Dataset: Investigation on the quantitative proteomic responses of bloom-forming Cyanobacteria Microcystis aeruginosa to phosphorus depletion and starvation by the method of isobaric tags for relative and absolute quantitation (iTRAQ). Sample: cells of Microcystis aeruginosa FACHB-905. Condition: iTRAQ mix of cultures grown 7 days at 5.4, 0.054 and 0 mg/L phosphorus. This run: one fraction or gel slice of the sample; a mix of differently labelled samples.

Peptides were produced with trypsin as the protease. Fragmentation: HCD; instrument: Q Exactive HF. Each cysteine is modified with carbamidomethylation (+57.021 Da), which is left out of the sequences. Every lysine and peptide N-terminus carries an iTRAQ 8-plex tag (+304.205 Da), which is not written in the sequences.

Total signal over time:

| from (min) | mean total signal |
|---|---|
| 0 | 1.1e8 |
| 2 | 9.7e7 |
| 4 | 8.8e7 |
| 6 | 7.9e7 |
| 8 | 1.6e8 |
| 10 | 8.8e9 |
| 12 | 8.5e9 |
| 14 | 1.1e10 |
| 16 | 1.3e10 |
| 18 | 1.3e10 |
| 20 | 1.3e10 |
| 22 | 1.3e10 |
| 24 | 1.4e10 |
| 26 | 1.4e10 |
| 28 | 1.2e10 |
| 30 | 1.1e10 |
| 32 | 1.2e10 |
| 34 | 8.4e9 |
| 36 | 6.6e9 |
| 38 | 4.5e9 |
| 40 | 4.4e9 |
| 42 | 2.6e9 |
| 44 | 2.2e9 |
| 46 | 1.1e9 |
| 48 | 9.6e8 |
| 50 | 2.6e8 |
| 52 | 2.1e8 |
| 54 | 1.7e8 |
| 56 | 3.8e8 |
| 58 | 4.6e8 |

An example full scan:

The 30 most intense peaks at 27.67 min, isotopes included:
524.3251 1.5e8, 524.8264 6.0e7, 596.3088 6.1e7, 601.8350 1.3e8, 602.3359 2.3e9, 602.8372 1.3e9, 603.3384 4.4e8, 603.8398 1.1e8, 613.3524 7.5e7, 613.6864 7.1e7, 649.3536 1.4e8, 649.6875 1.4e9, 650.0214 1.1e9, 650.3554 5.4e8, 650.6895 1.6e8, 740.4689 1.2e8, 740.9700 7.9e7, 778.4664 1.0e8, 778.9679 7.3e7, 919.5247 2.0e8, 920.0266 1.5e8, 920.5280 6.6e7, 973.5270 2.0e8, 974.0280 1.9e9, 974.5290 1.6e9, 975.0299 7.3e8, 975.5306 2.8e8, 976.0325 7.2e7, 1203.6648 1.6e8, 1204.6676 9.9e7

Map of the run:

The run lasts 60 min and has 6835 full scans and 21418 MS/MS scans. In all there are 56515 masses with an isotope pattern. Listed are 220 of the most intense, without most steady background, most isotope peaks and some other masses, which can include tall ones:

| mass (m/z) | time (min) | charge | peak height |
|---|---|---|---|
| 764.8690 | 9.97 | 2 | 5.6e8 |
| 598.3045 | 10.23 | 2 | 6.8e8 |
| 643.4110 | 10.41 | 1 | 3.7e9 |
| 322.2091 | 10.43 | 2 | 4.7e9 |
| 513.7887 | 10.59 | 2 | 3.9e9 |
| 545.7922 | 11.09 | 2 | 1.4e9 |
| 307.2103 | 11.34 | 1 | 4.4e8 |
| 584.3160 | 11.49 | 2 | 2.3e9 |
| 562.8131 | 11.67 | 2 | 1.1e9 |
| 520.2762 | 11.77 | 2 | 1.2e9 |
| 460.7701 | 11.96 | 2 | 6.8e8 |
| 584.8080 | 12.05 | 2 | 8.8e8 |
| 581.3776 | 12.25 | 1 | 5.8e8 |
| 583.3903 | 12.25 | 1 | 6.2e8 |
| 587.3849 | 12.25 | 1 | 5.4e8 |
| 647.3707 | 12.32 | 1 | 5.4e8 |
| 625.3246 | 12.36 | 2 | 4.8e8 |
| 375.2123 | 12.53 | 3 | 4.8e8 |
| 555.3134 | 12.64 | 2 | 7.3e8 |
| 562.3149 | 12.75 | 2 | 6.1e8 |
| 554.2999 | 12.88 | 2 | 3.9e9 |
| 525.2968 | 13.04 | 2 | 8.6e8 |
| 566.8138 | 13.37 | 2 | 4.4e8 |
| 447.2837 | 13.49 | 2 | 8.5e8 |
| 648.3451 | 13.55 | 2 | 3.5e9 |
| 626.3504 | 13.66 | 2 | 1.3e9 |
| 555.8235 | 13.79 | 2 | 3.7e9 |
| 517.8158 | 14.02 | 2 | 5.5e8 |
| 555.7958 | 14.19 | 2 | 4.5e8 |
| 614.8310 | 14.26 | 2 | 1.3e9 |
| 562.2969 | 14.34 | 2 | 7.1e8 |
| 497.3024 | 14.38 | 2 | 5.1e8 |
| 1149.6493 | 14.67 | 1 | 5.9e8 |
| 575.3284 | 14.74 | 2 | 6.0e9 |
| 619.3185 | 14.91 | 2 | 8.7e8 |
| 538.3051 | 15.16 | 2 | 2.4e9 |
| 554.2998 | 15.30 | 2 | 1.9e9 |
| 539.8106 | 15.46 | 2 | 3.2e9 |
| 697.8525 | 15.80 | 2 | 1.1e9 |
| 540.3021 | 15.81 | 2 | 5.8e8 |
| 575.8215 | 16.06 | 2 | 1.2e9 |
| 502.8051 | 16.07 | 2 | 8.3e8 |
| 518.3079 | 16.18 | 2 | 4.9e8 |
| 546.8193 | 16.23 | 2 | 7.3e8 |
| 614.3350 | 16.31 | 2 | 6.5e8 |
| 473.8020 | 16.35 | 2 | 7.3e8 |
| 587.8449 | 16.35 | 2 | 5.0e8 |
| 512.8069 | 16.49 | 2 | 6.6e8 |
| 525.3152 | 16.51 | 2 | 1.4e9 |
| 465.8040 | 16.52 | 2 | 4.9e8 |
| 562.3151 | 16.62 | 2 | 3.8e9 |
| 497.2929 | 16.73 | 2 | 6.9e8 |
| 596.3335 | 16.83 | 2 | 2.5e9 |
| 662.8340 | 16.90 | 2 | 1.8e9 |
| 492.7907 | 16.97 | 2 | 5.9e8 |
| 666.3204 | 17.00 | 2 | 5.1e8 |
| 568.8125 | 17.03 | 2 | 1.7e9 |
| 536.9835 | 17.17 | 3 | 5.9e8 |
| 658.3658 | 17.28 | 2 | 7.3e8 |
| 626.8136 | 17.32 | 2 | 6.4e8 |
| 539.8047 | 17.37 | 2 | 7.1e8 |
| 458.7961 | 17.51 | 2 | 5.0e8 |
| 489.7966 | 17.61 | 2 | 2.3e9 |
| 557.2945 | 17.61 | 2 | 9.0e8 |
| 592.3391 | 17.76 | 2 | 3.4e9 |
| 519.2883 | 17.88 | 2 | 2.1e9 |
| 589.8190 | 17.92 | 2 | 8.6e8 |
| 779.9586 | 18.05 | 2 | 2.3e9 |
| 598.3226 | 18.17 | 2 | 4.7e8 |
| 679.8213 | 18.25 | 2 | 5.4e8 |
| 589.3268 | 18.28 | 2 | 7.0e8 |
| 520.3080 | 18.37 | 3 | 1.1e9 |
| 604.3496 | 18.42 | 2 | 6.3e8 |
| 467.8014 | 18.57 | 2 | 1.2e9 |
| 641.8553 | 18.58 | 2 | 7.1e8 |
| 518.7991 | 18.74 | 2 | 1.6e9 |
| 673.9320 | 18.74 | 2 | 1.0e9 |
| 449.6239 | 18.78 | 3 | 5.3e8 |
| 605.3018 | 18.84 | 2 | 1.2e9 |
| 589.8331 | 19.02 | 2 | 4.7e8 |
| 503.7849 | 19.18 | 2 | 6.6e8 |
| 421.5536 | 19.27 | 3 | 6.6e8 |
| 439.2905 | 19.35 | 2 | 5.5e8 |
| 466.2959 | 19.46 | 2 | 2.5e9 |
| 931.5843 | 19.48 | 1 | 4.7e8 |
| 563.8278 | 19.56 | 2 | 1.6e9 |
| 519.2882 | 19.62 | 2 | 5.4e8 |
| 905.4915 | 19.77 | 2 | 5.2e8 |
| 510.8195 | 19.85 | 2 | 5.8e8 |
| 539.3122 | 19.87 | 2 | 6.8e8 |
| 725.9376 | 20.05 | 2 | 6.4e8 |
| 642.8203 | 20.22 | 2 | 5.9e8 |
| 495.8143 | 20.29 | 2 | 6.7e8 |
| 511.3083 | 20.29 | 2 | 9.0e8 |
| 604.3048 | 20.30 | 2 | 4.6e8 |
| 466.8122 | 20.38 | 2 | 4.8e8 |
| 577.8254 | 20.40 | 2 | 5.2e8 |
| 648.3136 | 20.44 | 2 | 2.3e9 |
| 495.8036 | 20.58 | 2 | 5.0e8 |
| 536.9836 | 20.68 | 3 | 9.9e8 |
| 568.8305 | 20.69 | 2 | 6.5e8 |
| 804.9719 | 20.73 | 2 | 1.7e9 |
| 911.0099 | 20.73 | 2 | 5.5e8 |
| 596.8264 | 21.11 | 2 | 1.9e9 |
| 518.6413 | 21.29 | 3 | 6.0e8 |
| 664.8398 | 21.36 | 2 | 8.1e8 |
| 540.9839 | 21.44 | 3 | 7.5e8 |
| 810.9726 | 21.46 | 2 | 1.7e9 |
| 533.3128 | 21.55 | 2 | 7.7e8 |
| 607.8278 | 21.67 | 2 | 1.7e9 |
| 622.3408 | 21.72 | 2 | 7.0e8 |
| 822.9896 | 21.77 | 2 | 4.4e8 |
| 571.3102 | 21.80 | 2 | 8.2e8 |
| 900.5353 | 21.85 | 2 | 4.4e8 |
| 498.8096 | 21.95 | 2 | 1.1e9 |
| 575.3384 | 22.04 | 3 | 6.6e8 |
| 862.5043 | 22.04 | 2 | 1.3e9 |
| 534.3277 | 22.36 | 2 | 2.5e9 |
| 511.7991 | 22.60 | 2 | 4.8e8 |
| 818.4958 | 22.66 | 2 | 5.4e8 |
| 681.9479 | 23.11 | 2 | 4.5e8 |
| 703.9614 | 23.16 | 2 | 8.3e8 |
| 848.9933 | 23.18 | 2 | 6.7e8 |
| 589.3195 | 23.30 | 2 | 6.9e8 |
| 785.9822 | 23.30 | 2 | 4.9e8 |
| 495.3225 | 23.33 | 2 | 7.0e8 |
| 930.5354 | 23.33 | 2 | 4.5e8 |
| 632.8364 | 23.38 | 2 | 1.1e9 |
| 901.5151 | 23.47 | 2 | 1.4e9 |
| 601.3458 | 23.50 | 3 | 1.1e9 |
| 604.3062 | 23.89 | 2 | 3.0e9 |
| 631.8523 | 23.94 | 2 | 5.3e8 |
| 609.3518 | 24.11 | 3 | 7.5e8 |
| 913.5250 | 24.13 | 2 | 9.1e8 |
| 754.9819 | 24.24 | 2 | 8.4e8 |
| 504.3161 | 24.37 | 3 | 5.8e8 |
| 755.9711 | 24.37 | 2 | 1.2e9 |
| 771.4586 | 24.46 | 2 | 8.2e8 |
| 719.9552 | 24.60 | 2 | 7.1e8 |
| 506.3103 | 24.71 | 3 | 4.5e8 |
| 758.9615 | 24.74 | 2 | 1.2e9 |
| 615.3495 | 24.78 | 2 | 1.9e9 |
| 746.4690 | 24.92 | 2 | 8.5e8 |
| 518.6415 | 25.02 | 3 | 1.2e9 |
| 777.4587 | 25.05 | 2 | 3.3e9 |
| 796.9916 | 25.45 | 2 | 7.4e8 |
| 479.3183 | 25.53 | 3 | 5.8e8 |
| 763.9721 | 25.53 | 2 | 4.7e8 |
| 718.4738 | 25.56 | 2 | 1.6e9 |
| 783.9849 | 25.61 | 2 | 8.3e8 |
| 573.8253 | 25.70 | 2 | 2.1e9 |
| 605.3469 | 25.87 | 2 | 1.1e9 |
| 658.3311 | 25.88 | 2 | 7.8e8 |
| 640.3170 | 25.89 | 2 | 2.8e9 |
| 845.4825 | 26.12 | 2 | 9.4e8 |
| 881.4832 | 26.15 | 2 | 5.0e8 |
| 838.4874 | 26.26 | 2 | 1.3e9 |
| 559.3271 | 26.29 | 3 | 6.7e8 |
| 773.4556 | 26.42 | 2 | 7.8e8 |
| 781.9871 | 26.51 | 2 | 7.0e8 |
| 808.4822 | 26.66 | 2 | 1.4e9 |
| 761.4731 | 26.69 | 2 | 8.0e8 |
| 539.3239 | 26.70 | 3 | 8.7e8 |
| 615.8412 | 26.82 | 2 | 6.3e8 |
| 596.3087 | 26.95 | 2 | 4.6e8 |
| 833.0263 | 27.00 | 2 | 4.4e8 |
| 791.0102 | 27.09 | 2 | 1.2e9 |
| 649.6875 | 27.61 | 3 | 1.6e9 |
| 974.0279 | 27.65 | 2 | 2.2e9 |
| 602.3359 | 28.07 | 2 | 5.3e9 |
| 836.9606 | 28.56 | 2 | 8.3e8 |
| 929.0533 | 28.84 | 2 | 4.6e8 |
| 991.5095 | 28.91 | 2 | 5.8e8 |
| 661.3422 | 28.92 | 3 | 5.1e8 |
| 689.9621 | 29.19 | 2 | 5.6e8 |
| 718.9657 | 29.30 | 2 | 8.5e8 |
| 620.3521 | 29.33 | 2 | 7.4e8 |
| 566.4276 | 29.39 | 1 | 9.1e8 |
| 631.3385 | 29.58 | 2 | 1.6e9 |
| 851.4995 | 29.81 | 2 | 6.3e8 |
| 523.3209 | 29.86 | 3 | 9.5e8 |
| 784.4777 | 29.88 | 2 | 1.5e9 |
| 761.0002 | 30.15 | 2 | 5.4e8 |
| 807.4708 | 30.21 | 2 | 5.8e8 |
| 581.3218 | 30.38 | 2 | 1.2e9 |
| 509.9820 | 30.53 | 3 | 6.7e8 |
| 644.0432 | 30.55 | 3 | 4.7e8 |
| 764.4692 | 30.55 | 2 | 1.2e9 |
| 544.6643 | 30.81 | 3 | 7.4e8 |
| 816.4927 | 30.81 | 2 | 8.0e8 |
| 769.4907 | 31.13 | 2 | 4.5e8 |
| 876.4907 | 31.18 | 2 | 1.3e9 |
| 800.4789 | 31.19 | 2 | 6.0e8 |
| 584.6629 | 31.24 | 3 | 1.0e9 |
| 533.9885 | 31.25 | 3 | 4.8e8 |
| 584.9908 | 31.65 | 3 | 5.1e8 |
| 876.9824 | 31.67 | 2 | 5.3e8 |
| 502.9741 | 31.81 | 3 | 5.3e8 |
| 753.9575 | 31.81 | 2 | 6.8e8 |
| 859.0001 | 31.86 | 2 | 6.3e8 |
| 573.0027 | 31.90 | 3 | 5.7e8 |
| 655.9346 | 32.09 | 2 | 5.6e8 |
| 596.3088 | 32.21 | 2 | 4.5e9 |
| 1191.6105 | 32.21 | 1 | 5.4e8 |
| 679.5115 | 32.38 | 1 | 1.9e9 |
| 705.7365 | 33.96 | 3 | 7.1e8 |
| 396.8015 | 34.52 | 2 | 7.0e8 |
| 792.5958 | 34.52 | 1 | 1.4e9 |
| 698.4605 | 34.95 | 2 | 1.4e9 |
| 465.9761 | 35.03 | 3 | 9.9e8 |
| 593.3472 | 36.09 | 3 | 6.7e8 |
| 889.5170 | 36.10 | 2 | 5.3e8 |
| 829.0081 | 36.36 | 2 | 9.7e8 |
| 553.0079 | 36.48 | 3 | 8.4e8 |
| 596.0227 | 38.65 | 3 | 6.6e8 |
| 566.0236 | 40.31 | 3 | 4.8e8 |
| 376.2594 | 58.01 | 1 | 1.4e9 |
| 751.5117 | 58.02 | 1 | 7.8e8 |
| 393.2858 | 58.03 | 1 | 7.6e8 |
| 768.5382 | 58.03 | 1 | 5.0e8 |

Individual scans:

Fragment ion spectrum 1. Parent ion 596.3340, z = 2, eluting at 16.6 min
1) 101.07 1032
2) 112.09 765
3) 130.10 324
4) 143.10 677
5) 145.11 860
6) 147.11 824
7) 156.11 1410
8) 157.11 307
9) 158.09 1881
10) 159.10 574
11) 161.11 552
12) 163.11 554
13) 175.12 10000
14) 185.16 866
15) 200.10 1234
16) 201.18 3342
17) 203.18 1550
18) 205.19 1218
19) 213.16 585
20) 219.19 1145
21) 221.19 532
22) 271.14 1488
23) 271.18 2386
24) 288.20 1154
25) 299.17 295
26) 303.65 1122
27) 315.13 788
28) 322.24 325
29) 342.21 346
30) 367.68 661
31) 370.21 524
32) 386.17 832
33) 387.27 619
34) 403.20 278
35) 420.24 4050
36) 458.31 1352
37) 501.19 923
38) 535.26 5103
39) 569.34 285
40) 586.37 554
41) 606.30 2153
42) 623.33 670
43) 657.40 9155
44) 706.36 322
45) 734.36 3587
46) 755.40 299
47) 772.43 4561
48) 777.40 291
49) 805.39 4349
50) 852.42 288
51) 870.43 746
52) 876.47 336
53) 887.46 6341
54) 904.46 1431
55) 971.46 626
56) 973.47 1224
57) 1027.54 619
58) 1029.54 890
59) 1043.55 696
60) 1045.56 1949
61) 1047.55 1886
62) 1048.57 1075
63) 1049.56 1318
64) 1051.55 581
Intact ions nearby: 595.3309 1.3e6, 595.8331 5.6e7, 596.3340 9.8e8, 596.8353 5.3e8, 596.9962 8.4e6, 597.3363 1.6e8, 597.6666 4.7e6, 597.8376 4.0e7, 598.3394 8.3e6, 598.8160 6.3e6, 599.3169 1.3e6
Assigned peaks: y1 +R at 175.12, y2 +I at 288.20, y3 +V at 387.27, y4 +A at 458.31, y5 +Q at 586.37, y6 +A at 657.40, y7 +D at 772.43, b1 +D at 420.24, b2 +D at 535.26, b3 +A at 606.30, b4 +Q at 734.36, b5 +A at 805.39, b6 +V at 904.46, y1-H2O at 157.11, y1-NH3 at 158.09, y2-NH3 at 271.18, y5-NH3 at 569.34, y7-NH3 at 755.40, b6-NH3 at 887.46, a4 at 706.36, a5 at 777.40, internal-VI-CO at 185.16, internal-AQ at 200.10, internal-VI at 213.16, internal-AQA at 271.14, internal-QAV at 299.17, internal-DAQ at 315.13, internal-AQAV at 370.21, internal-DAQA at 386.17, Q immonium at 101.07, R-NH3 immonium at 112.09
Sequence: DDAQAVIR (99%)

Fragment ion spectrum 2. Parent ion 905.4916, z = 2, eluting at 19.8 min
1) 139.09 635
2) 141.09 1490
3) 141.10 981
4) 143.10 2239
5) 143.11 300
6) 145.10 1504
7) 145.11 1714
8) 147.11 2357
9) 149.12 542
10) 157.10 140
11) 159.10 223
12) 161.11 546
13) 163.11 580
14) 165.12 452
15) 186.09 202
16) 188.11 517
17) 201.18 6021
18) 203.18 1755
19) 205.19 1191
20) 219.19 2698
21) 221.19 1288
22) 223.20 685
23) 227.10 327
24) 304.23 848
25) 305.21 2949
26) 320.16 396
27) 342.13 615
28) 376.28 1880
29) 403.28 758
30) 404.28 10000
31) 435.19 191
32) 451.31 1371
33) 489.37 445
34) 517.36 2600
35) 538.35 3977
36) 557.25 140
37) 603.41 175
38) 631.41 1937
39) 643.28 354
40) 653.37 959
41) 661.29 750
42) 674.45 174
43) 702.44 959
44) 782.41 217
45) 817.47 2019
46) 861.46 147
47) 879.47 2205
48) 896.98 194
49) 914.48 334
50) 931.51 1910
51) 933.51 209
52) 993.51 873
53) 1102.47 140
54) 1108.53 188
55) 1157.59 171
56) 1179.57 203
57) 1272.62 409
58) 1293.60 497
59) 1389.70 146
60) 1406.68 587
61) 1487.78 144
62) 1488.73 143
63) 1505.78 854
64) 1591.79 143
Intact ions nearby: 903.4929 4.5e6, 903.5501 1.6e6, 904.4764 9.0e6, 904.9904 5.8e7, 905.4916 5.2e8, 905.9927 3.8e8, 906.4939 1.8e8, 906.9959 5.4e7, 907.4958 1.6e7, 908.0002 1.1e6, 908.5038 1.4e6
Assigned peaks: y1 +K at 451.31, y2 +S at 538.35, y3 +D at 653.37, y4 +E at 782.41, y5 +P at 879.47, y6 +N at 993.51, y7 +D at 1108.53, y8 +A at 1179.57, y9 +N at 1293.60, y10 +I at 1406.68, b1 +V at 404.28, b2 +I at 517.36, b3 +N at 631.41, b4 +A at 702.44, b5 +D at 817.47, b6 +N at 931.51, b8 +PE at 1157.59, b9 +D at 1272.62, y5-H2O at 861.46, b6-NH3 at 914.48, a1 at 376.28, a2 at 489.37, a3 at 603.41, a4 at 674.45, precursor-NH3 2+ at 896.98, internal-NA at 186.09, internal-PE at 227.10, internal-PED at 342.13, cleaved tag at 305.21
Sequence: VINADNPEDSK (99%)

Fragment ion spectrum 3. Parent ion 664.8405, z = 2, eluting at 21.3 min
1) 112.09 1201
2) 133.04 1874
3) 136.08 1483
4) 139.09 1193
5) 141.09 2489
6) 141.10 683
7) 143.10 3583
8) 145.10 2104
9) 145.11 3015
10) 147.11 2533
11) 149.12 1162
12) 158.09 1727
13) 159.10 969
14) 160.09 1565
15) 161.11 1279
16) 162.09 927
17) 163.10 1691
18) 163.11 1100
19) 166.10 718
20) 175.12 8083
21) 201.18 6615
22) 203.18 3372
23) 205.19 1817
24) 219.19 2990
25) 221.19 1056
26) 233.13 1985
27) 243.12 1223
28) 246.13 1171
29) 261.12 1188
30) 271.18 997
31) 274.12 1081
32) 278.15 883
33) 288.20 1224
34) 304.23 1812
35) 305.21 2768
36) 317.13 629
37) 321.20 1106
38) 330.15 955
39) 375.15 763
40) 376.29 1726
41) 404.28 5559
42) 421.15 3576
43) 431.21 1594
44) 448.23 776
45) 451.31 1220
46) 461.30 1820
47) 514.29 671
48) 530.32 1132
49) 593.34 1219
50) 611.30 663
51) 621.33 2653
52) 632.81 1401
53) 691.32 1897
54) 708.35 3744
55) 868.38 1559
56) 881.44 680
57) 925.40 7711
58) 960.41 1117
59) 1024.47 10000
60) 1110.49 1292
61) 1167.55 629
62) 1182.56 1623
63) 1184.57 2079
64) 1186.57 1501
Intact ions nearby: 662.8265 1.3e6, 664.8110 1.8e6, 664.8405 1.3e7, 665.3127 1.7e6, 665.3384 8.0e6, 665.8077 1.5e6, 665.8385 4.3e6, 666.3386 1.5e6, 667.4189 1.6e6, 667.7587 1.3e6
Assigned peaks: y1 +R at 175.12, y2 +L at 288.20, y3 +C at 448.23, y4 +Y at 611.30, y5 +P at 708.35, y6 +C at 868.38, y7 +G at 925.40, b1 +V at 404.28, b2 +G at 461.30, b3 +C at 621.33, b5 +PY at 881.44, y1-NH3 at 158.09, y2-NH3 at 271.18, y3-NH3 at 431.21, y5-NH3 at 691.32, a1 at 376.29, a3 at 593.34, internal-CPY at 421.15, R-NH3 immonium at 112.09, C(cam) immonium at 133.04, Y immonium at 136.08, cleaved tag at 305.21
Sequence: VGCPYCLR (99%)

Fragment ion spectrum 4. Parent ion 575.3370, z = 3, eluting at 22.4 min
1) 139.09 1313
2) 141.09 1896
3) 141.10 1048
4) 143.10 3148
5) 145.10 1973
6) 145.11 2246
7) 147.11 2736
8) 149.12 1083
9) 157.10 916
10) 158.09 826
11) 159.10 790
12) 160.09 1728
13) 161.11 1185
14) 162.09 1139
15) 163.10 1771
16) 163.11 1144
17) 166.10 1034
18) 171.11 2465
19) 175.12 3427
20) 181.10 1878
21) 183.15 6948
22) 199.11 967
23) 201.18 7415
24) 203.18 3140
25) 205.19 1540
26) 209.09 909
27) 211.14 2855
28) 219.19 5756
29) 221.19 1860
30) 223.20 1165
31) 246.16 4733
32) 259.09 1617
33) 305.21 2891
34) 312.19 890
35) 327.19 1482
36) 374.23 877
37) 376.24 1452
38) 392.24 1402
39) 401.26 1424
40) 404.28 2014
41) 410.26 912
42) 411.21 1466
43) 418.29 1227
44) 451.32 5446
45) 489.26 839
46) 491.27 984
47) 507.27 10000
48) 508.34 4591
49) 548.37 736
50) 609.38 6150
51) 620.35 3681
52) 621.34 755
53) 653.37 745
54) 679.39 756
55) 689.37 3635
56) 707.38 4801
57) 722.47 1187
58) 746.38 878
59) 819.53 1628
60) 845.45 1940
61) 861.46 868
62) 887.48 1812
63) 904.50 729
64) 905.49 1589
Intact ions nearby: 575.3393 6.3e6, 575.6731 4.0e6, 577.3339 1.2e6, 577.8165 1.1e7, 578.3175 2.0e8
Assigned peaks: y1 +K at 451.32, y2 +G at 508.34, y3 +T at 609.38, y4 +L at 722.47, y5 2+ +P at 410.26, b1 +S at 392.24, b2 +D at 507.27, b3 +I at 620.35, b4 +S at 707.38, b6 +PT at 905.49, y2-NH3 2+ at 246.16, y5-H2O 2+ at 401.26, b2-H2O at 489.26, b4-H2O at 689.37, b6-H2O at 887.48, a4 at 679.39, internal-TPL at 312.19, cleaved tag at 305.21
Sequence: SDISPTPLTGK (99%)

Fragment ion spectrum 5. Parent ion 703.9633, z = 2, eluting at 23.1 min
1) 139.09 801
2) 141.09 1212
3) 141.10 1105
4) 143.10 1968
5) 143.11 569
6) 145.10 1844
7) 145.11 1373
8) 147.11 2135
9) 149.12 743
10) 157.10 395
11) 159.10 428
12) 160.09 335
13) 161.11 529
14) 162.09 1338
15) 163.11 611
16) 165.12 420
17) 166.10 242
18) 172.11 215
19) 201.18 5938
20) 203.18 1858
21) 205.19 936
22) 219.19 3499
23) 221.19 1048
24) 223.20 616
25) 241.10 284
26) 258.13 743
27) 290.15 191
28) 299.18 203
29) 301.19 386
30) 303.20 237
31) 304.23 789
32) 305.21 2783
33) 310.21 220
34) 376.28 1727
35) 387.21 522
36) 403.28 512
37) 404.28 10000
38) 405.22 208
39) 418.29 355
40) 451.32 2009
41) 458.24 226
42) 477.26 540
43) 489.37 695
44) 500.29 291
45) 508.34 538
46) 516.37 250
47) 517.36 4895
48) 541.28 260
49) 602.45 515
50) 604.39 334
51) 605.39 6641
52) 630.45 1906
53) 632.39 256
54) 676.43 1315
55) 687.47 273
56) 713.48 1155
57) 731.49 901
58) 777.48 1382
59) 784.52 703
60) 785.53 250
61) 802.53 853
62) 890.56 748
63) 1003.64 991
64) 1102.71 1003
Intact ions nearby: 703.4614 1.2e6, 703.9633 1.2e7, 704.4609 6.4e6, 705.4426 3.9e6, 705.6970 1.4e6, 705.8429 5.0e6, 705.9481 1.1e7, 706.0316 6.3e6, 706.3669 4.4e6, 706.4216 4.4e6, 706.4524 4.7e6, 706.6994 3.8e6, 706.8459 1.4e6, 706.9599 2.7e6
Assigned peaks: y1 +K at 451.32, y2 +G at 508.34, y3 +P at 605.39, y4 +A at 676.43, y5 +T at 777.48, y6 +I at 890.56, y7 +L at 1003.64, b1 +V at 404.28, b2 +L at 517.36, b3 +I at 630.45, b4 +T at 731.49, b5 +A at 802.53, b4-H2O at 713.48, b5-H2O at 784.52, a1 at 376.28, a2 at 489.37, a3 at 602.45, cleaved tag at 305.21
Sequence: VLITAPGK (99%)

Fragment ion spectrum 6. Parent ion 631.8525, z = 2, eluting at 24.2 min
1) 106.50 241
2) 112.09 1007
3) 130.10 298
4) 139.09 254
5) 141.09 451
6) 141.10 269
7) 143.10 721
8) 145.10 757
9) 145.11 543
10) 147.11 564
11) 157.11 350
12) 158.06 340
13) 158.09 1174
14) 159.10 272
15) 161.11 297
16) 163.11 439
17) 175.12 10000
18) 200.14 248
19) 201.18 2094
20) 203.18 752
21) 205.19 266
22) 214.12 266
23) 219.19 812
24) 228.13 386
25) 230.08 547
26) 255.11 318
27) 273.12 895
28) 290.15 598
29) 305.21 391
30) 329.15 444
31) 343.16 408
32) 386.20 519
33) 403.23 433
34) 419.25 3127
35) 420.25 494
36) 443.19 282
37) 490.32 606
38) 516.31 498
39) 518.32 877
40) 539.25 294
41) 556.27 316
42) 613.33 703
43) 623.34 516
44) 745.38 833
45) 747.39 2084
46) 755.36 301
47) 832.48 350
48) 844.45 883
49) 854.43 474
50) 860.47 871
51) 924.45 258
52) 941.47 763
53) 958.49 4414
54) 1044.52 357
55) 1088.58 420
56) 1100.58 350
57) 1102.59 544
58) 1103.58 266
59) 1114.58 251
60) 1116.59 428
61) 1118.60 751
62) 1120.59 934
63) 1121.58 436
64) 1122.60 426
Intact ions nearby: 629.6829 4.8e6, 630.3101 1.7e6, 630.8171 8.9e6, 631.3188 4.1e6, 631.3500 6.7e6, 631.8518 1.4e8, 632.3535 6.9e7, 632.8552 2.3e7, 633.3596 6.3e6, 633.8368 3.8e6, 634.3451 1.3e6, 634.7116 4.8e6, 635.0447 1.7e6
Assigned peaks: y1 +R at 175.12, y2 +D at 290.15, y3 +L at 403.23, y4 +L at 516.31, y6 +DN at 745.38, y7 +V at 844.45, b1 +N at 419.25, b2 +V at 518.32, b4 +DN at 747.39, b5 +L at 860.47, b7 +LD at 1088.58, y1-H2O at 157.11, y1-NH3 at 158.09, y2-NH3 at 273.12, y3-NH3 at 386.20, y5-NH3 at 613.33, a2 at 490.32, a5 at 832.48, precursor-NH3 2+ at 623.34, internal-NL-CO at 200.14, internal-NL at 228.13, internal-DN at 230.08, internal-VDN at 329.15, internal-DNL at 343.16, R-NH3 immonium at 112.09, cleaved tag at 305.21
Sequence: NVDNLLDR (98%)

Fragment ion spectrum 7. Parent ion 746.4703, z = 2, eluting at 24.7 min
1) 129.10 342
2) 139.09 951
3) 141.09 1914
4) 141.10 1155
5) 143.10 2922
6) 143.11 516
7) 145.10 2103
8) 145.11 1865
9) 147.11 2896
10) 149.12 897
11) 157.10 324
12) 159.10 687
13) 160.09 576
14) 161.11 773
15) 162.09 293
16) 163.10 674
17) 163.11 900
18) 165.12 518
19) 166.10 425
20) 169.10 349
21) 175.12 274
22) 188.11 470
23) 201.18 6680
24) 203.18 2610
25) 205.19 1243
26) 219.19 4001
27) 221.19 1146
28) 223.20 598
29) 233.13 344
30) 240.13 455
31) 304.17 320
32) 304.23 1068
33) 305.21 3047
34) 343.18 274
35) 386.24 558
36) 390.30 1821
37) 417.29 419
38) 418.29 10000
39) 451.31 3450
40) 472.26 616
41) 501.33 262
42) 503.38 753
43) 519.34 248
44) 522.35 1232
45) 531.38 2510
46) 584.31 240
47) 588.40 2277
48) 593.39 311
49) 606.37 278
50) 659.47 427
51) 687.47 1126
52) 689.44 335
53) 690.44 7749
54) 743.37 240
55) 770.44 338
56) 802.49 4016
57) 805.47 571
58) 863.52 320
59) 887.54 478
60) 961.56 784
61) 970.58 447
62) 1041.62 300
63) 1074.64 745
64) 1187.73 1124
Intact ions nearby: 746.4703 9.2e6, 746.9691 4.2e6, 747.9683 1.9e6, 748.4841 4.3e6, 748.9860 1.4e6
Assigned peaks: y1 +K at 451.31, y2 +A at 522.35, y3 +A at 593.39, y4 +P at 690.44, y5 +D at 805.47, y7 +GV at 961.56, y8 +I at 1074.64, b1 +L at 418.29, b2 +I at 531.38, b3 +G at 588.40, b4 +V at 687.47, b5 +D at 802.49, b7 +PA at 970.58, b8 +A at 1041.62, a1 at 390.30, a2 at 503.38, a4 at 659.47, internal-GV-CO at 129.10, internal-PA-CO at 141.10, internal-GV at 157.10, internal-PA at 169.10, internal-PAA at 240.13, cleaved tag at 305.21
Sequence: LIGVDPAAK (99%)

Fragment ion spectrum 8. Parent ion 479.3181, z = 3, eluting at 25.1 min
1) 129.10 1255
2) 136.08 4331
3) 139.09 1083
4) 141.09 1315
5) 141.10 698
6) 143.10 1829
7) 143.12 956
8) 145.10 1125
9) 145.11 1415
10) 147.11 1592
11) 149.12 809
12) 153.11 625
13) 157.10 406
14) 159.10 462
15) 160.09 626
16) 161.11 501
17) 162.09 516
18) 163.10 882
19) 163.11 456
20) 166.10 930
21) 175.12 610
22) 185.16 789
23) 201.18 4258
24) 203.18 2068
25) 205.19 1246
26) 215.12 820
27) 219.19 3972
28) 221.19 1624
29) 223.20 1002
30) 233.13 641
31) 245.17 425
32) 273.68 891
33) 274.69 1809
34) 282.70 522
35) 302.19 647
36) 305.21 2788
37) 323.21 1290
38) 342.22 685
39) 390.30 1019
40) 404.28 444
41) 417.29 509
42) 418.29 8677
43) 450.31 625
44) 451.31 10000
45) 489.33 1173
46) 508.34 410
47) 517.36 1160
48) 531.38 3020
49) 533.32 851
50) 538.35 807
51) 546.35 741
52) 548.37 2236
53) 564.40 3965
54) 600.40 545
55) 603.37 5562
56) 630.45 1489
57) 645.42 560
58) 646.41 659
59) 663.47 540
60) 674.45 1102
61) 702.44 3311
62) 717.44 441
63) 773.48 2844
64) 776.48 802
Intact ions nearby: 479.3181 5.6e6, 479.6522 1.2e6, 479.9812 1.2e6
Assigned peaks: y1 +K at 451.31, y2 +I at 564.40, y2 2+ at 282.70, y3 +V at 663.47, y5 2+ +VA at 417.29, b1 +L at 418.29, b2 +A at 489.33, b3 +G at 546.35, b4 +G at 603.37, b5 +V at 702.44, b6 +A at 773.48, a1 at 390.30, a5 at 674.45, cleaved tag at 305.21
Sequence: LAGGVAVIK (99%)

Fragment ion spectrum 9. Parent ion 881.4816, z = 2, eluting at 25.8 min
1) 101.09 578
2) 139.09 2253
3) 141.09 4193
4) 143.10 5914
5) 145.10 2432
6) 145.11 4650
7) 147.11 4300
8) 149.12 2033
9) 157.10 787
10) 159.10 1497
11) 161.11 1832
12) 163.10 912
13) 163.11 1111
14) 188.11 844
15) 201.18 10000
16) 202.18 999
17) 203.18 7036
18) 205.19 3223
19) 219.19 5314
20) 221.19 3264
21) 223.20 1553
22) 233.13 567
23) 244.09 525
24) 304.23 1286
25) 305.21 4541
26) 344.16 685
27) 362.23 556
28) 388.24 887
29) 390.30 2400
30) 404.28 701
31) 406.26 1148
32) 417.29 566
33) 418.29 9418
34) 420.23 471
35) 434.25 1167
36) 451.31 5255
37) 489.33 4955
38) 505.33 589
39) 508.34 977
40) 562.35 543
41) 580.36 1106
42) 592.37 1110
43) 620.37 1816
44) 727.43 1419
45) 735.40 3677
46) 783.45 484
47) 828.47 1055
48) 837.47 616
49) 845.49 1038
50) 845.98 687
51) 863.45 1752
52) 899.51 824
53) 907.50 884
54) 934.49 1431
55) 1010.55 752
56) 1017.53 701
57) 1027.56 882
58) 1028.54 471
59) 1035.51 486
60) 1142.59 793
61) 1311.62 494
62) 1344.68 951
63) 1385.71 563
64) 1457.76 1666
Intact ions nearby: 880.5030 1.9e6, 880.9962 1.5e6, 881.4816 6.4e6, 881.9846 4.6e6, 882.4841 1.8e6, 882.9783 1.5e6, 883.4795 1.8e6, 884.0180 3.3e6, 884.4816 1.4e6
Assigned peaks: y1 +K at 451.31, y2 +E at 580.36, y3 +F at 727.43, y4 +T at 828.47, y5 +A at 899.51, y6 +Q at 1027.56, y7 +D at 1142.59, y9 +AM at 1344.68, b1 +I at 418.29, b2 +A at 489.33, b3 +M at 620.37, b4 +D at 735.40, b5 +Q at 863.45, b6 +A at 934.49, y2-H2O at 562.35, y6-NH3 at 1010.55, b7-H2O at 1017.53, a1 at 390.30, a3 at 592.37, cleaved tag at 305.21
Sequence: IAMDQATFEK (99%)

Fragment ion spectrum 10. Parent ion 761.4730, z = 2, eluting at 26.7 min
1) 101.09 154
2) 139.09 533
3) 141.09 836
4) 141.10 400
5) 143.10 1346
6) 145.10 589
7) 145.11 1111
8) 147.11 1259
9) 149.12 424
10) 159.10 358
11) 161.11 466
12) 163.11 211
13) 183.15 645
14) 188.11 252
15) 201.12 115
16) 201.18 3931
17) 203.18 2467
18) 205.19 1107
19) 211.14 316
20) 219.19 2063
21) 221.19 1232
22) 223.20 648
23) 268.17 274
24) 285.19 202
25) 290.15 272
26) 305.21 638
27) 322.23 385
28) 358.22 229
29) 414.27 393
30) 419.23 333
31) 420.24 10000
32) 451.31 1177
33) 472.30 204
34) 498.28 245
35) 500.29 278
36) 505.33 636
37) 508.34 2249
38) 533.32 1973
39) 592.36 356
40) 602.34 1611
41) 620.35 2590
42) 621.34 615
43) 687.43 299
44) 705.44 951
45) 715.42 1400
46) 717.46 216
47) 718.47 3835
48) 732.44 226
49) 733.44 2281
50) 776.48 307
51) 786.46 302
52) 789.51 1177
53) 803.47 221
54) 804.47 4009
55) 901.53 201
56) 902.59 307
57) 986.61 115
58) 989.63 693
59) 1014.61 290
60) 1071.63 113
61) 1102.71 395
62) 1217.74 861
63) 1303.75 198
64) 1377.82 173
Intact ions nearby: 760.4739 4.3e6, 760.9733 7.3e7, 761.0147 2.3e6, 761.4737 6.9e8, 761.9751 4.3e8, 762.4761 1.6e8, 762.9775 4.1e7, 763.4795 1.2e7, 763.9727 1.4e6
Assigned peaks: y1 +K at 451.31, y2 +G at 508.34, y4 +PI at 718.47, y5 +A at 789.51, y6 +L at 902.59, y7 +S at 989.63, y8 +I at 1102.71, b1 +D at 420.24, b2 +I at 533.32, b3 +S at 620.35, b4 +L at 733.44, b5 +A at 804.47, b6 +P at 901.53, b7 +I at 1014.61, b8 +G at 1071.63, b3-H2O at 602.34, b4-H2O at 715.42, b5-H2O at 786.46, a2 at 505.33, a3 at 592.36, a4 at 705.44, a5 at 776.48, a7 at 986.61, internal-PI-CO at 183.15, internal-IS at 201.12, internal-PI at 211.14, internal-PIG at 268.17, cleaved tag at 305.21
Sequence: DISLAPIGK (99%)

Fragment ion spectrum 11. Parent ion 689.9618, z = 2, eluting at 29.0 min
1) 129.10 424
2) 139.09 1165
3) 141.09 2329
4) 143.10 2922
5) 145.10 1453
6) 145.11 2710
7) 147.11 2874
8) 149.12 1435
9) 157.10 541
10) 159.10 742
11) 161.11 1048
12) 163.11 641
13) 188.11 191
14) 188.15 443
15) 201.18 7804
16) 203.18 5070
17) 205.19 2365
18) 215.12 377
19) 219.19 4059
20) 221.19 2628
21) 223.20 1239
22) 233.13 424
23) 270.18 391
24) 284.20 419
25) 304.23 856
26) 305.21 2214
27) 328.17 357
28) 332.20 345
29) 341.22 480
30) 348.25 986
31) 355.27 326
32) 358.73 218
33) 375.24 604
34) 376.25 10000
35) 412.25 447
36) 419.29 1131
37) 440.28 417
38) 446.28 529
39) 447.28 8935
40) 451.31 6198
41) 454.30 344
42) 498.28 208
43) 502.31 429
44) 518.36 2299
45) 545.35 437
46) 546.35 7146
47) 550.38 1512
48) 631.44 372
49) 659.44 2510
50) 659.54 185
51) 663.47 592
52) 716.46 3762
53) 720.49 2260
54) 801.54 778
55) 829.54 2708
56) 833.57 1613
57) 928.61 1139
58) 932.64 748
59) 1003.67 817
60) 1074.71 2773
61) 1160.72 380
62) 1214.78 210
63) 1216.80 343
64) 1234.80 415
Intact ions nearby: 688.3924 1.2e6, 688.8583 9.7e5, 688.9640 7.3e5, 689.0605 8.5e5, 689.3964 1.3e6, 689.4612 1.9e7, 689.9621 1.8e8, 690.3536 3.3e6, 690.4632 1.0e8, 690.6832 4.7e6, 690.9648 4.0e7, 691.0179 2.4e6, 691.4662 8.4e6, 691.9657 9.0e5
Assigned peaks: y1 +K at 451.31, y2 +V at 550.38, y3 +L at 663.47, y4 +G at 720.49, y5 +I at 833.57, y6 +V at 932.64, y7 +A at 1003.67, b1 +A at 376.25, b2 +A at 447.28, b3 +V at 546.35, b4 +I at 659.44, b5 +G at 716.46, b6 +L at 829.54, b7 +V at 928.61, a1 at 348.25, a2 at 419.29, a3 at 518.36, a4 at 631.44, a6 at 801.54, internal-VIG at 270.18, internal-AVI at 284.20, internal-AVIG at 341.22, cleaved tag at 305.21
Sequence: AAVIGLVK (99%)

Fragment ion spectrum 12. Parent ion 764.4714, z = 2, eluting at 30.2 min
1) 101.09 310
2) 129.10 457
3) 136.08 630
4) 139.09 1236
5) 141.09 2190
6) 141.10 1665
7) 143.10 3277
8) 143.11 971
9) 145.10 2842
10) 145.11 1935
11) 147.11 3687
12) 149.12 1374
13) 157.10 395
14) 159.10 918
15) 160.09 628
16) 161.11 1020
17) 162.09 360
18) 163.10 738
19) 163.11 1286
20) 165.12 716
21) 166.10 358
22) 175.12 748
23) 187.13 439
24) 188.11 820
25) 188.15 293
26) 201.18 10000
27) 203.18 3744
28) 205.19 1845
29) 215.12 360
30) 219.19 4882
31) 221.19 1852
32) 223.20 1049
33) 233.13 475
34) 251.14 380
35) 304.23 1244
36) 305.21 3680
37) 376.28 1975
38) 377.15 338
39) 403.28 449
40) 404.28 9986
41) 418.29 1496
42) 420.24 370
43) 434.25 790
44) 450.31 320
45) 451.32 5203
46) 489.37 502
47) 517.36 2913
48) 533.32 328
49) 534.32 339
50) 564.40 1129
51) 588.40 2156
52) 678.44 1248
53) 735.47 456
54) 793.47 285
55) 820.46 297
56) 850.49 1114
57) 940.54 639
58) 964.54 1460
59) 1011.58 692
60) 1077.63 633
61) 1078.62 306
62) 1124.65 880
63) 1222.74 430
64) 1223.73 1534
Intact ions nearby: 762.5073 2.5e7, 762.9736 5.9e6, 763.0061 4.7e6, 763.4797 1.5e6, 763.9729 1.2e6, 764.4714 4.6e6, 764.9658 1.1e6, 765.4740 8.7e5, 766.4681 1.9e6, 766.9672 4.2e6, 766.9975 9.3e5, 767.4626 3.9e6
Assigned peaks: y1 +K at 451.32, y2 +I at 564.40, y3 +N at 678.44, y4 +D at 793.47, y5 +F at 940.54, y6 +A at 1011.58, y7 +I at 1124.65, b1 +V at 404.28, b2 +I at 517.36, b3 +A at 588.40, b4 +F at 735.47, b5 +D at 850.49, b6 +N at 964.54, b7 +I at 1077.63, a1 at 376.28, a2 at 489.37, internal-FDN at 377.15, cleaved tag at 305.21
Sequence: VIAFDNIK (99%)

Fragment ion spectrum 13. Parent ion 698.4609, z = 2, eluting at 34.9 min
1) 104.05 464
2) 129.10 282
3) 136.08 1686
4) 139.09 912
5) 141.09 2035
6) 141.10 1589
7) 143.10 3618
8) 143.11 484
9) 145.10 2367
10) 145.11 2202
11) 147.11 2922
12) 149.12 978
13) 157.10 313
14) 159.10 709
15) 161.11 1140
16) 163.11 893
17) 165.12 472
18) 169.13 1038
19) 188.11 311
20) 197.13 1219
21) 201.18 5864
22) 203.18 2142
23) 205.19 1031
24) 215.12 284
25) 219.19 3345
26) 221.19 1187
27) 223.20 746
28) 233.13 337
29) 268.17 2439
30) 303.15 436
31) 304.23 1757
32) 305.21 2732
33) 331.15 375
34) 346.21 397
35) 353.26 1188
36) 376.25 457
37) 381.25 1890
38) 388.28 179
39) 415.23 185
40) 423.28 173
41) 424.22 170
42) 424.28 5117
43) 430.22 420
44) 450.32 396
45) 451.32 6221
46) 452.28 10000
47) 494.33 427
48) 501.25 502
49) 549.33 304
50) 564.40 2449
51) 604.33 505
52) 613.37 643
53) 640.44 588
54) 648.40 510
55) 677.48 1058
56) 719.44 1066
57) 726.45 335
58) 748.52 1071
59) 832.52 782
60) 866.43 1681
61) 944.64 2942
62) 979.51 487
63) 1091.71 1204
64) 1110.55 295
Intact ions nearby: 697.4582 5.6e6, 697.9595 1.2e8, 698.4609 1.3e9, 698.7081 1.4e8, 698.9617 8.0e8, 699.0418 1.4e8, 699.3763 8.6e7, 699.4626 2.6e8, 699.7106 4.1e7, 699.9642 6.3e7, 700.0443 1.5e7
Assigned peaks: y1 +K at 451.32, y2 +I at 564.40, y3 +L at 677.48, y4 +A at 748.52, y6 +PV at 944.64, b1 +F at 452.28, b2 +P at 549.33, b3 +V at 648.40, b4 +A at 719.44, b5 +L at 832.52, a1 at 424.28, internal-PVA at 268.17, internal-PVAL at 381.25, internal-PVALI at 494.33, cleaved tag at 305.21
Sequence: FPVALIK (95%)

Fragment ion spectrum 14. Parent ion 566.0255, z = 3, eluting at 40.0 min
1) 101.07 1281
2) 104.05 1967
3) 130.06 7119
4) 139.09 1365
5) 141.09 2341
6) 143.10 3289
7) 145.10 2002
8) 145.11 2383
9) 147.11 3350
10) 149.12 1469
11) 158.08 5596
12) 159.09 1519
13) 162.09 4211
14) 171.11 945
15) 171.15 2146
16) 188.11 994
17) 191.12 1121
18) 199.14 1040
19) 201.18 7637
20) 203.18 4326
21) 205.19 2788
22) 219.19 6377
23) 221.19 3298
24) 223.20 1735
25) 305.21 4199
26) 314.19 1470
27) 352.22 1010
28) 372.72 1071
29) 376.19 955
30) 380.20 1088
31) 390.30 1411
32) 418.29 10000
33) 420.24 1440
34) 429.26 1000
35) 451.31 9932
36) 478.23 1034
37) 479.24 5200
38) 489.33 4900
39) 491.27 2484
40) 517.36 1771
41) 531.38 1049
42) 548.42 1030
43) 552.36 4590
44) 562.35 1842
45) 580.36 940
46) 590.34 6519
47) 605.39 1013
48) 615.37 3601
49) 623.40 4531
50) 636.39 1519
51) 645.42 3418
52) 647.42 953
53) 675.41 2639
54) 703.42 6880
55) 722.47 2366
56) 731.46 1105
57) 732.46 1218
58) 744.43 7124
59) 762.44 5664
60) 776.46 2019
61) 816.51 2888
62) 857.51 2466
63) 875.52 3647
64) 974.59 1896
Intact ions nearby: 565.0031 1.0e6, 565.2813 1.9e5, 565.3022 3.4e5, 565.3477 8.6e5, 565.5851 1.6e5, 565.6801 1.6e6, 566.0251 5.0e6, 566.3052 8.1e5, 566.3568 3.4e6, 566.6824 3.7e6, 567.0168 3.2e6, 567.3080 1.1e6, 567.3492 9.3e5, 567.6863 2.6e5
Assigned peaks: y1 +K at 451.31, y2 +T at 552.36, y3 +A at 623.40, y4 +V at 722.47, b1 +I at 418.29, b2 +A at 489.33, b3 +W at 675.41, b4 +S at 762.44, b5 +I at 875.52, b6 +V at 974.59, y3-H2O at 605.39, b4-H2O at 744.43, b5-H2O at 857.51, a1 at 390.30, a3 at 647.42, W immonium at 159.09, cleaved tag at 305.21
Sequence: IAWSIVVATK (99%)

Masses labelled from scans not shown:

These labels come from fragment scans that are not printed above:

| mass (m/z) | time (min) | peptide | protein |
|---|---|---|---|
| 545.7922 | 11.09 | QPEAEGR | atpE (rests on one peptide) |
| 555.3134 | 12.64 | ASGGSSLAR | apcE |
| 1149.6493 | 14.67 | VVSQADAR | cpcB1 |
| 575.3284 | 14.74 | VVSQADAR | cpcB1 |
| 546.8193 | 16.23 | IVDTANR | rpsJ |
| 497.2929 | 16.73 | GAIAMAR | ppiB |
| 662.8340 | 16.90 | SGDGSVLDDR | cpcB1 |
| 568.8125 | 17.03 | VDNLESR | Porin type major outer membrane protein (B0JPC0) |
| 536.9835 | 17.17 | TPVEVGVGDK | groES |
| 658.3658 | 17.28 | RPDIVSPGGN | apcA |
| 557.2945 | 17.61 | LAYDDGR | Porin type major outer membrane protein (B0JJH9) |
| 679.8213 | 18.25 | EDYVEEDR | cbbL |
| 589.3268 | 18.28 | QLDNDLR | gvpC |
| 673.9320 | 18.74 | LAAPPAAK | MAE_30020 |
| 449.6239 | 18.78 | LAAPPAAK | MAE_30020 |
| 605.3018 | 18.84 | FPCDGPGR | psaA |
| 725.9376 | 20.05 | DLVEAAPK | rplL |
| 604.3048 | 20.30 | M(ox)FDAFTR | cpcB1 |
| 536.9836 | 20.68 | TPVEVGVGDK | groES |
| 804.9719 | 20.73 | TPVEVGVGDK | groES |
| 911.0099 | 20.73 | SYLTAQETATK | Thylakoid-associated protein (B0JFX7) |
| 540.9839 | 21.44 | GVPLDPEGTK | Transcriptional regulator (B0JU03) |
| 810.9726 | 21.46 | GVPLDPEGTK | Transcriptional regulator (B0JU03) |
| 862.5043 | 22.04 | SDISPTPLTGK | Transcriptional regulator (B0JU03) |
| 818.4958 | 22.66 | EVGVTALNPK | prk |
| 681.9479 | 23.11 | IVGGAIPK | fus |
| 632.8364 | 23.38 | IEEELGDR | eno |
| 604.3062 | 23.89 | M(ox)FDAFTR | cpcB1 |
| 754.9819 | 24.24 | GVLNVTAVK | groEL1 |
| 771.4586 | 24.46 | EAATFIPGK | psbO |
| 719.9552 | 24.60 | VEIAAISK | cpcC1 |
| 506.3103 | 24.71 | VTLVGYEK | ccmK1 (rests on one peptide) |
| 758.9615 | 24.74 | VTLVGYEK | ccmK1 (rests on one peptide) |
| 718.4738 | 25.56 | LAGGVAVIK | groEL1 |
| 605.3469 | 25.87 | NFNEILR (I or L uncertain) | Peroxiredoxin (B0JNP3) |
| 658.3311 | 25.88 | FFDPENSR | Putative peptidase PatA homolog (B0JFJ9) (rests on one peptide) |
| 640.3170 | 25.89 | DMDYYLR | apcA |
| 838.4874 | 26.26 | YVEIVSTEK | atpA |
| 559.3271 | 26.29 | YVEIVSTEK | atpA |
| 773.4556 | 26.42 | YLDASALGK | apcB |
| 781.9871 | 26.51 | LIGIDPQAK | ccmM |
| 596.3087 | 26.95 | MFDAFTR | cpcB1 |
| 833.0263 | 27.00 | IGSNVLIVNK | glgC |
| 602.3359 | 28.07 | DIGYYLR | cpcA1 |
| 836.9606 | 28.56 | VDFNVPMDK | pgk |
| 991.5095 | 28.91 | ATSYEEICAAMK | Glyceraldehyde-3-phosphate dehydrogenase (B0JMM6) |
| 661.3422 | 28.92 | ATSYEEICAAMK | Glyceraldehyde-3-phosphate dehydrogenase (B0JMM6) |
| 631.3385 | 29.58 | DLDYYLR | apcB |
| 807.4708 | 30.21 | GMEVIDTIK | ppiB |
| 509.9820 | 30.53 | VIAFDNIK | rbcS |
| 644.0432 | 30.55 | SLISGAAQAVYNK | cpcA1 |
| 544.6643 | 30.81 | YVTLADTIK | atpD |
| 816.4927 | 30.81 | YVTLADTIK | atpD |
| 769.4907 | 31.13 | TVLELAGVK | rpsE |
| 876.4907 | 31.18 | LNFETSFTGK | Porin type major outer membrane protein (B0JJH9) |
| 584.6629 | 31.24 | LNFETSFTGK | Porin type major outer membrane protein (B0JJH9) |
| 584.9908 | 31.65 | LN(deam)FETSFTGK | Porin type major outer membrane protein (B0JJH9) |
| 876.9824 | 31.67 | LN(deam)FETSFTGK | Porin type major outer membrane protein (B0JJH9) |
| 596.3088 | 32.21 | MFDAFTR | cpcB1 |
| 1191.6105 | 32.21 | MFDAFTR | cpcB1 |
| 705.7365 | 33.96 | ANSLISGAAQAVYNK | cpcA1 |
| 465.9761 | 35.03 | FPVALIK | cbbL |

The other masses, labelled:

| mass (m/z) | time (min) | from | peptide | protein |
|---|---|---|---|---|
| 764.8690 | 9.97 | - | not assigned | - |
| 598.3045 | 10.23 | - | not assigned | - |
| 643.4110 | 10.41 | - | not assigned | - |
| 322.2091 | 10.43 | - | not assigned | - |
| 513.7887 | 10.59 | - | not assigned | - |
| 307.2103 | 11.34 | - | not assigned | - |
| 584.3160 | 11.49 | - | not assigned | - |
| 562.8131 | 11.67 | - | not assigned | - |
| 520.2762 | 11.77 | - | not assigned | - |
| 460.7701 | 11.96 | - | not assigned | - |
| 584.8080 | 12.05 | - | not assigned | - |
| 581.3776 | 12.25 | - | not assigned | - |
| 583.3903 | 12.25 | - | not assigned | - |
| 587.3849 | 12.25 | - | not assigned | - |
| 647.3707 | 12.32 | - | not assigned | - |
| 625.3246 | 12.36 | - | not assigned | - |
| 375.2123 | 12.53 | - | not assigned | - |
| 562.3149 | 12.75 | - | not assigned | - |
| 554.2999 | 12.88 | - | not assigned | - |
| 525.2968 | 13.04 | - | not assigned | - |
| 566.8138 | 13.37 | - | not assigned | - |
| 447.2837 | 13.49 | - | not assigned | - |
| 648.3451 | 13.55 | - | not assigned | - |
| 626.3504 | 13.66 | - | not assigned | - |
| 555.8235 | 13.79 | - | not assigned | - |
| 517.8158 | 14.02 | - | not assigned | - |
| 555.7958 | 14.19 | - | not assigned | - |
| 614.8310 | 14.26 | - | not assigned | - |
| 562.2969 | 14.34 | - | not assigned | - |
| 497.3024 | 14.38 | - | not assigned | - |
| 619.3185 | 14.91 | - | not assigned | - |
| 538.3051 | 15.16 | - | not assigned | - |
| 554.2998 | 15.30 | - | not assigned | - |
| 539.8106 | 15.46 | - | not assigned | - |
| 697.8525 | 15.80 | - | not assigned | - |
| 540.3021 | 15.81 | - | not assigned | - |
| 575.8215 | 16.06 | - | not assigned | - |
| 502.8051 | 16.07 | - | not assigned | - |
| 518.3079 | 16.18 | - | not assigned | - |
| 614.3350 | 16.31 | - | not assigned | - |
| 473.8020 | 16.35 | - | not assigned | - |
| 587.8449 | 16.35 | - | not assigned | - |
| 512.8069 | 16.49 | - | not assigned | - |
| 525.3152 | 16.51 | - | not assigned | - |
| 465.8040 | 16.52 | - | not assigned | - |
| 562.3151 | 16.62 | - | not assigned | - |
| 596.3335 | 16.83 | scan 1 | DDAQAVIR | cpcC1 |
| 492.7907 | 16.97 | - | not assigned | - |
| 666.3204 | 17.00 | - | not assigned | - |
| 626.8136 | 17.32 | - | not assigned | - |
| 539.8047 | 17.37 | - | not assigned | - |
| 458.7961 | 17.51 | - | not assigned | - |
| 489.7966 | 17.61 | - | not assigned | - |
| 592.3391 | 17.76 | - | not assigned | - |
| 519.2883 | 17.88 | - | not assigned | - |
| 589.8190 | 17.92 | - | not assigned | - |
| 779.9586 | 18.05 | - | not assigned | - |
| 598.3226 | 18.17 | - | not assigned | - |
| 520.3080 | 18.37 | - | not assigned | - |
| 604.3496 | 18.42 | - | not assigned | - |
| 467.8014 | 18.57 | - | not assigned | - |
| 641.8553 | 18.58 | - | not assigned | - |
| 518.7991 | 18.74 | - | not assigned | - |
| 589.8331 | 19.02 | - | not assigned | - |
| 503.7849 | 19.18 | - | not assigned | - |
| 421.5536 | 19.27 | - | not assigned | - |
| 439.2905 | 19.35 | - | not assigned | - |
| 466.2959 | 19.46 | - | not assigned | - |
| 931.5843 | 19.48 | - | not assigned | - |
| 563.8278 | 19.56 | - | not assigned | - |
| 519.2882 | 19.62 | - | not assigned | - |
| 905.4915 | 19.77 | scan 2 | VINADNPEDSK | atpD |
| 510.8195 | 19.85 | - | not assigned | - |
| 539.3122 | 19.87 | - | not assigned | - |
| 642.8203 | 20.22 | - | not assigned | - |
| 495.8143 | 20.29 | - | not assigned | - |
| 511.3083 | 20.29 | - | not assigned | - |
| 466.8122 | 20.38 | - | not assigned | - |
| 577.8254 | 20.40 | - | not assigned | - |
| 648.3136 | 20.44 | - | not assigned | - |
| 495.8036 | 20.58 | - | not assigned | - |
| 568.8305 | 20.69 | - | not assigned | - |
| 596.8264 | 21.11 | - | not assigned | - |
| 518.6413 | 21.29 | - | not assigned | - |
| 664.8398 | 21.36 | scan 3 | VGCPYCLR | Putative peroxiredoxin (B0JLA1) |
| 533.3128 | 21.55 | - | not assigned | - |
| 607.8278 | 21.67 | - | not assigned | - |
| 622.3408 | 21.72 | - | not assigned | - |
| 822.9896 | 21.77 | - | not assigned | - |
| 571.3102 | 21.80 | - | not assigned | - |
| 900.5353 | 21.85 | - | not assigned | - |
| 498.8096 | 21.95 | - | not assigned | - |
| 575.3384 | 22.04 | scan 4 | SDISPTPLTGK | Transcriptional regulator (B0JU03) |
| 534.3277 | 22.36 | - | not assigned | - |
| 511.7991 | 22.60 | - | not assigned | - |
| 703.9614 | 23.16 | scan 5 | VLITAPGK | Glyceraldehyde-3-phosphate dehydrogenase (B0JHH3) |
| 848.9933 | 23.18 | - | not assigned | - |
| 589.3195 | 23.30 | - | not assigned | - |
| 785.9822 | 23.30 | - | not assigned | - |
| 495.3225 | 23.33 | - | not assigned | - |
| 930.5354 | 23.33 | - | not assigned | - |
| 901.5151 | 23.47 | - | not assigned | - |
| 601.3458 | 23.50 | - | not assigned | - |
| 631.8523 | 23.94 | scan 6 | NVDNLLDR | psaA |
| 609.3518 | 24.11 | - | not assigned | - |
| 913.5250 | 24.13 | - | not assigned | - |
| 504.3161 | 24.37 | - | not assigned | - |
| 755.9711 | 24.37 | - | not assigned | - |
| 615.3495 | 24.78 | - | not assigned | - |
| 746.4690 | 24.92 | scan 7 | LIGVDPAAK | ccmM |
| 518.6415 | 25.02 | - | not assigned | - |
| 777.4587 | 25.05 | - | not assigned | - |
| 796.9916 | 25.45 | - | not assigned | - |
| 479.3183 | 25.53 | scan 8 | LAGGVAVIK | groEL1 |
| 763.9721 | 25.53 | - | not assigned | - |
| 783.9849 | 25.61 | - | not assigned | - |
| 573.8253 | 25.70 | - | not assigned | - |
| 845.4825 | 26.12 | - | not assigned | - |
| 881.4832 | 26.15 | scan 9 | IAMDQATFEK | tal |
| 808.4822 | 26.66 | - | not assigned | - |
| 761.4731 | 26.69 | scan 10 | DISLAPIGK | ahcY |
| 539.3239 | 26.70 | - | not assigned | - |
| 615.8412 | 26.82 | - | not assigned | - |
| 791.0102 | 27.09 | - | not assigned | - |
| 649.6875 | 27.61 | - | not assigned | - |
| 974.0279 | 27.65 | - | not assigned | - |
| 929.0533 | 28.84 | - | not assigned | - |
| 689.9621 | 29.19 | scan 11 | AAVIGLVK | phaB |
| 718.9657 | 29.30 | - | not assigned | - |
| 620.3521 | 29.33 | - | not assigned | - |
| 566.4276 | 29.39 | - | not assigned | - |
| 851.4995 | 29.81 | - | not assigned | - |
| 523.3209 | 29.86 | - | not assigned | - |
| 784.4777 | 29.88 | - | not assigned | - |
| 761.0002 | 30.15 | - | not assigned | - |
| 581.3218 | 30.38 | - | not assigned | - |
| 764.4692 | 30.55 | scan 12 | VIAFDNIK | rbcS |
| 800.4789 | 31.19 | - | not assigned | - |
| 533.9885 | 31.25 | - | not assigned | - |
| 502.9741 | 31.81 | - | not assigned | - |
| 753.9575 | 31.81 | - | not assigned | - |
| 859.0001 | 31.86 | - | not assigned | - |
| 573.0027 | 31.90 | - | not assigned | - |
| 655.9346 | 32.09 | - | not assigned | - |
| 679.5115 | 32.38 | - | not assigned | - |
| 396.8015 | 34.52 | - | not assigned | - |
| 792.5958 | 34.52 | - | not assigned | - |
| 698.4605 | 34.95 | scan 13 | FPVALIK | cbbL |
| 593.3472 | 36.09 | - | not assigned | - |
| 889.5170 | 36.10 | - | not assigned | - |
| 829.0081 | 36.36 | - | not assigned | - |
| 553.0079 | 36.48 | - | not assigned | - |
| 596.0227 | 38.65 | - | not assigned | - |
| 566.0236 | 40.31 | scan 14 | IAWSIVVATK | cpcG |
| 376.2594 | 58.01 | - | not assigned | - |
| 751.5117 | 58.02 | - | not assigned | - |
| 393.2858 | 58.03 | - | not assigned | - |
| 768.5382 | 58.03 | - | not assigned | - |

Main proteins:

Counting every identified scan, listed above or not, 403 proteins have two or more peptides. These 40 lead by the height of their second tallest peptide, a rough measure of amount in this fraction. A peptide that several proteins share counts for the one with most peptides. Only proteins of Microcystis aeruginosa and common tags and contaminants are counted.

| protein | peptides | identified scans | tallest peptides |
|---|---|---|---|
| Phycocyanin beta subunit (cpcB1, B0JHB5) | 13 | 92 | 6.0e9 4.5e9 1.8e9 |
| Porin type major outer membrane protein (MAE_27990, B0JJH9) | 5 | 19 | 2.1e9 1.3e9 9.0e8 |
| Transcriptional regulator (MAE_13690, B0JU03) | 3 | 13 | 1.7e9 1.3e9 3.3e7 |
| Chaperonin GroEL (groEL1, B0JUI2) | 13 | 25 | 1.6e9 8.4e8 8.4e8 |
| Allophycocyanin beta subunit (apcB, B0JRU8) | 7 | 16 | 1.6e9 7.8e8 2.3e8 |
| Allophycocyanin alpha chain (apcA, B0JRU9) | 5 | 28 | 2.8e9 7.3e8 3.7e7 |
| Phycocyanin alpha subunit (cpcA1, B0JHB6) | 18 | 81 | 5.3e9 7.1e8 4.7e8 |
| Phycobilisome rod linker polypeptide (cpcC1, B0JHB8) | 6 | 11 | 2.5e9 7.1e8 2.7e8 |
| Carboxysome assembly protein CcmM (ccmM, B0JVM0) | 6 | 10 | 8.5e8 7.0e8 2.3e8 |
| D-fructose 1,6-bisphosphatase class 2/sedoheptulose 1,7-bisphosphatase (MAE_30020, B0JKN5) | 5 | 17 | 1.0e9 6.4e8 4.4e8 |
| Peptidyl-prolyl cis-trans isomerase (ppiB, B0JTK1) | 5 | 12 | 6.9e8 5.8e8 4.1e8 |
| Large ribosomal subunit protein bL12 (rplL, B3DFA3) | 4 | 6 | 6.4e8 5.7e8 6.4e7 |
| Ribulose bisphosphate carboxylase large chain (cbbL, B0JVL8) | 10 | 20 | 1.4e9 5.4e8 1.6e8 |
| Photosystem I P700 chlorophyll a apoprotein A1 (psaA, B0JUY0) | 4 | 5 | 1.2e9 5.3e8 5.5e6 |
| ATP synthase subunit beta (atpD, B0JFM7) | 11 | 43 | 8.0e8 5.2e8 3.9e8 |
| Glyceraldehyde-3-phosphate dehydrogenase (MAE_34890, B0JMM6) | 11 | 33 | 5.1e8 4.1e8 2.7e8 |
| Phycobiliprotein ApcE (apcE, B0JW16) | 15 | 31 | 7.3e8 4.1e8 2.5e8 |
| Glucose-1-phosphate adenylyltransferase (glgC, B0JJI5) | 5 | 15 | 4.4e8 4.0e8 3.6e8 |
| Adenosylhomocysteinase (ahcY, B0JWW0) | 8 | 21 | 8.0e8 3.9e8 3.2e8 |
| Fructose-1,6-bisphosphate aldolase (fbaA, B0JLP5) | 5 | 11 | 4.2e8 3.9e8 1.8e8 |
| Thylakoid-associated protein (MAE_21600, B0JFX7) | 4 | 25 | 5.5e8 3.8e8 1.1e8 |
| Transaldolase (tal, B0JSK1) | 2 | 7 | 5.0e8 3.8e8 |
| Elongation factor G (fus, B0JSE1) | 6 | 9 | 4.5e8 3.6e8 2.0e8 |
| phosphoglucomutase (alpha-D-glucose-1,6-bisphosphate-dependent) (MAE_52320, B0JY16) | 4 | 7 | 3.8e8 3.2e8 1.5e8 |
| Phycobilisome rod-core linker polypeptide (cpcG, B0JVR3) | 2 | 19 | 4.8e8 3.1e8 |
| Porin type major outer membrane protein (MAE_06090, B0JPC0) | 8 | 13 | 1.7e9 3.1e8 2.2e7 |
| Large ribosomal subunit protein uL2 (rplB, B0JI00) | 4 | 9 | 3.2e8 3.1e8 1.8e8 |
| Peroxiredoxin (MAE_36510, B0JNP3) | 3 | 7 | 1.1e9 2.9e8 0 |
| Chaperone protein DnaK (dnaK, B0JTZ6) | 4 | 8 | 3.0e8 2.8e8 3.1e7 |
| Chaperonin GroEL (groEL2, B0JMZ9) | 7 | 14 | 3.5e8 2.6e8 1.0e8 |
| Chloroplastic outer envelope membrane protein homolog (MAE_39210, B0JQ19) | 5 | 10 | 2.8e8 2.6e8 9.6e7 |
| Gas vesicle protein C (gvpC, B0JPL0) | 3 | 6 | 7.0e8 2.6e8 7.2e6 |
| Uncharacterized protein (MAE_37770, B0JPM5) | 4 | 7 | 4.2e8 2.5e8 3.2e7 |
| Enolase (eno, B0JMP6) | 6 | 11 | 1.1e9 2.4e8 2.0e7 |
| Tic22-like protein (MAE_38380, B0JPT6) | 5 | 15 | 3.0e8 2.3e8 1.4e8 |
| VWFA domain-containing protein (MAE_06250, B0JPD6) | 3 | 8 | 2.9e8 2.3e8 2.0e7 |
| ATP-dependent Clp protease proteolytic subunit (clpP, B0JL95) | 4 | 10 | 4.1e8 2.2e8 1.6e8 |
| ATP synthase subunit alpha (atpA, B0JWV1) | 3 | 8 | 1.3e9 2.2e8 1.5e8 |
| Aldehyde-alcohol dehydrogenase (MAE_49340, B0JW13) | 8 | 14 | 2.5e8 1.9e8 1.8e8 |
| Alpha-1,4 glucan phosphorylase (MAE_20180, B0JXL3) | 8 | 18 | 1.7e8 1.7e8 1.1e8 |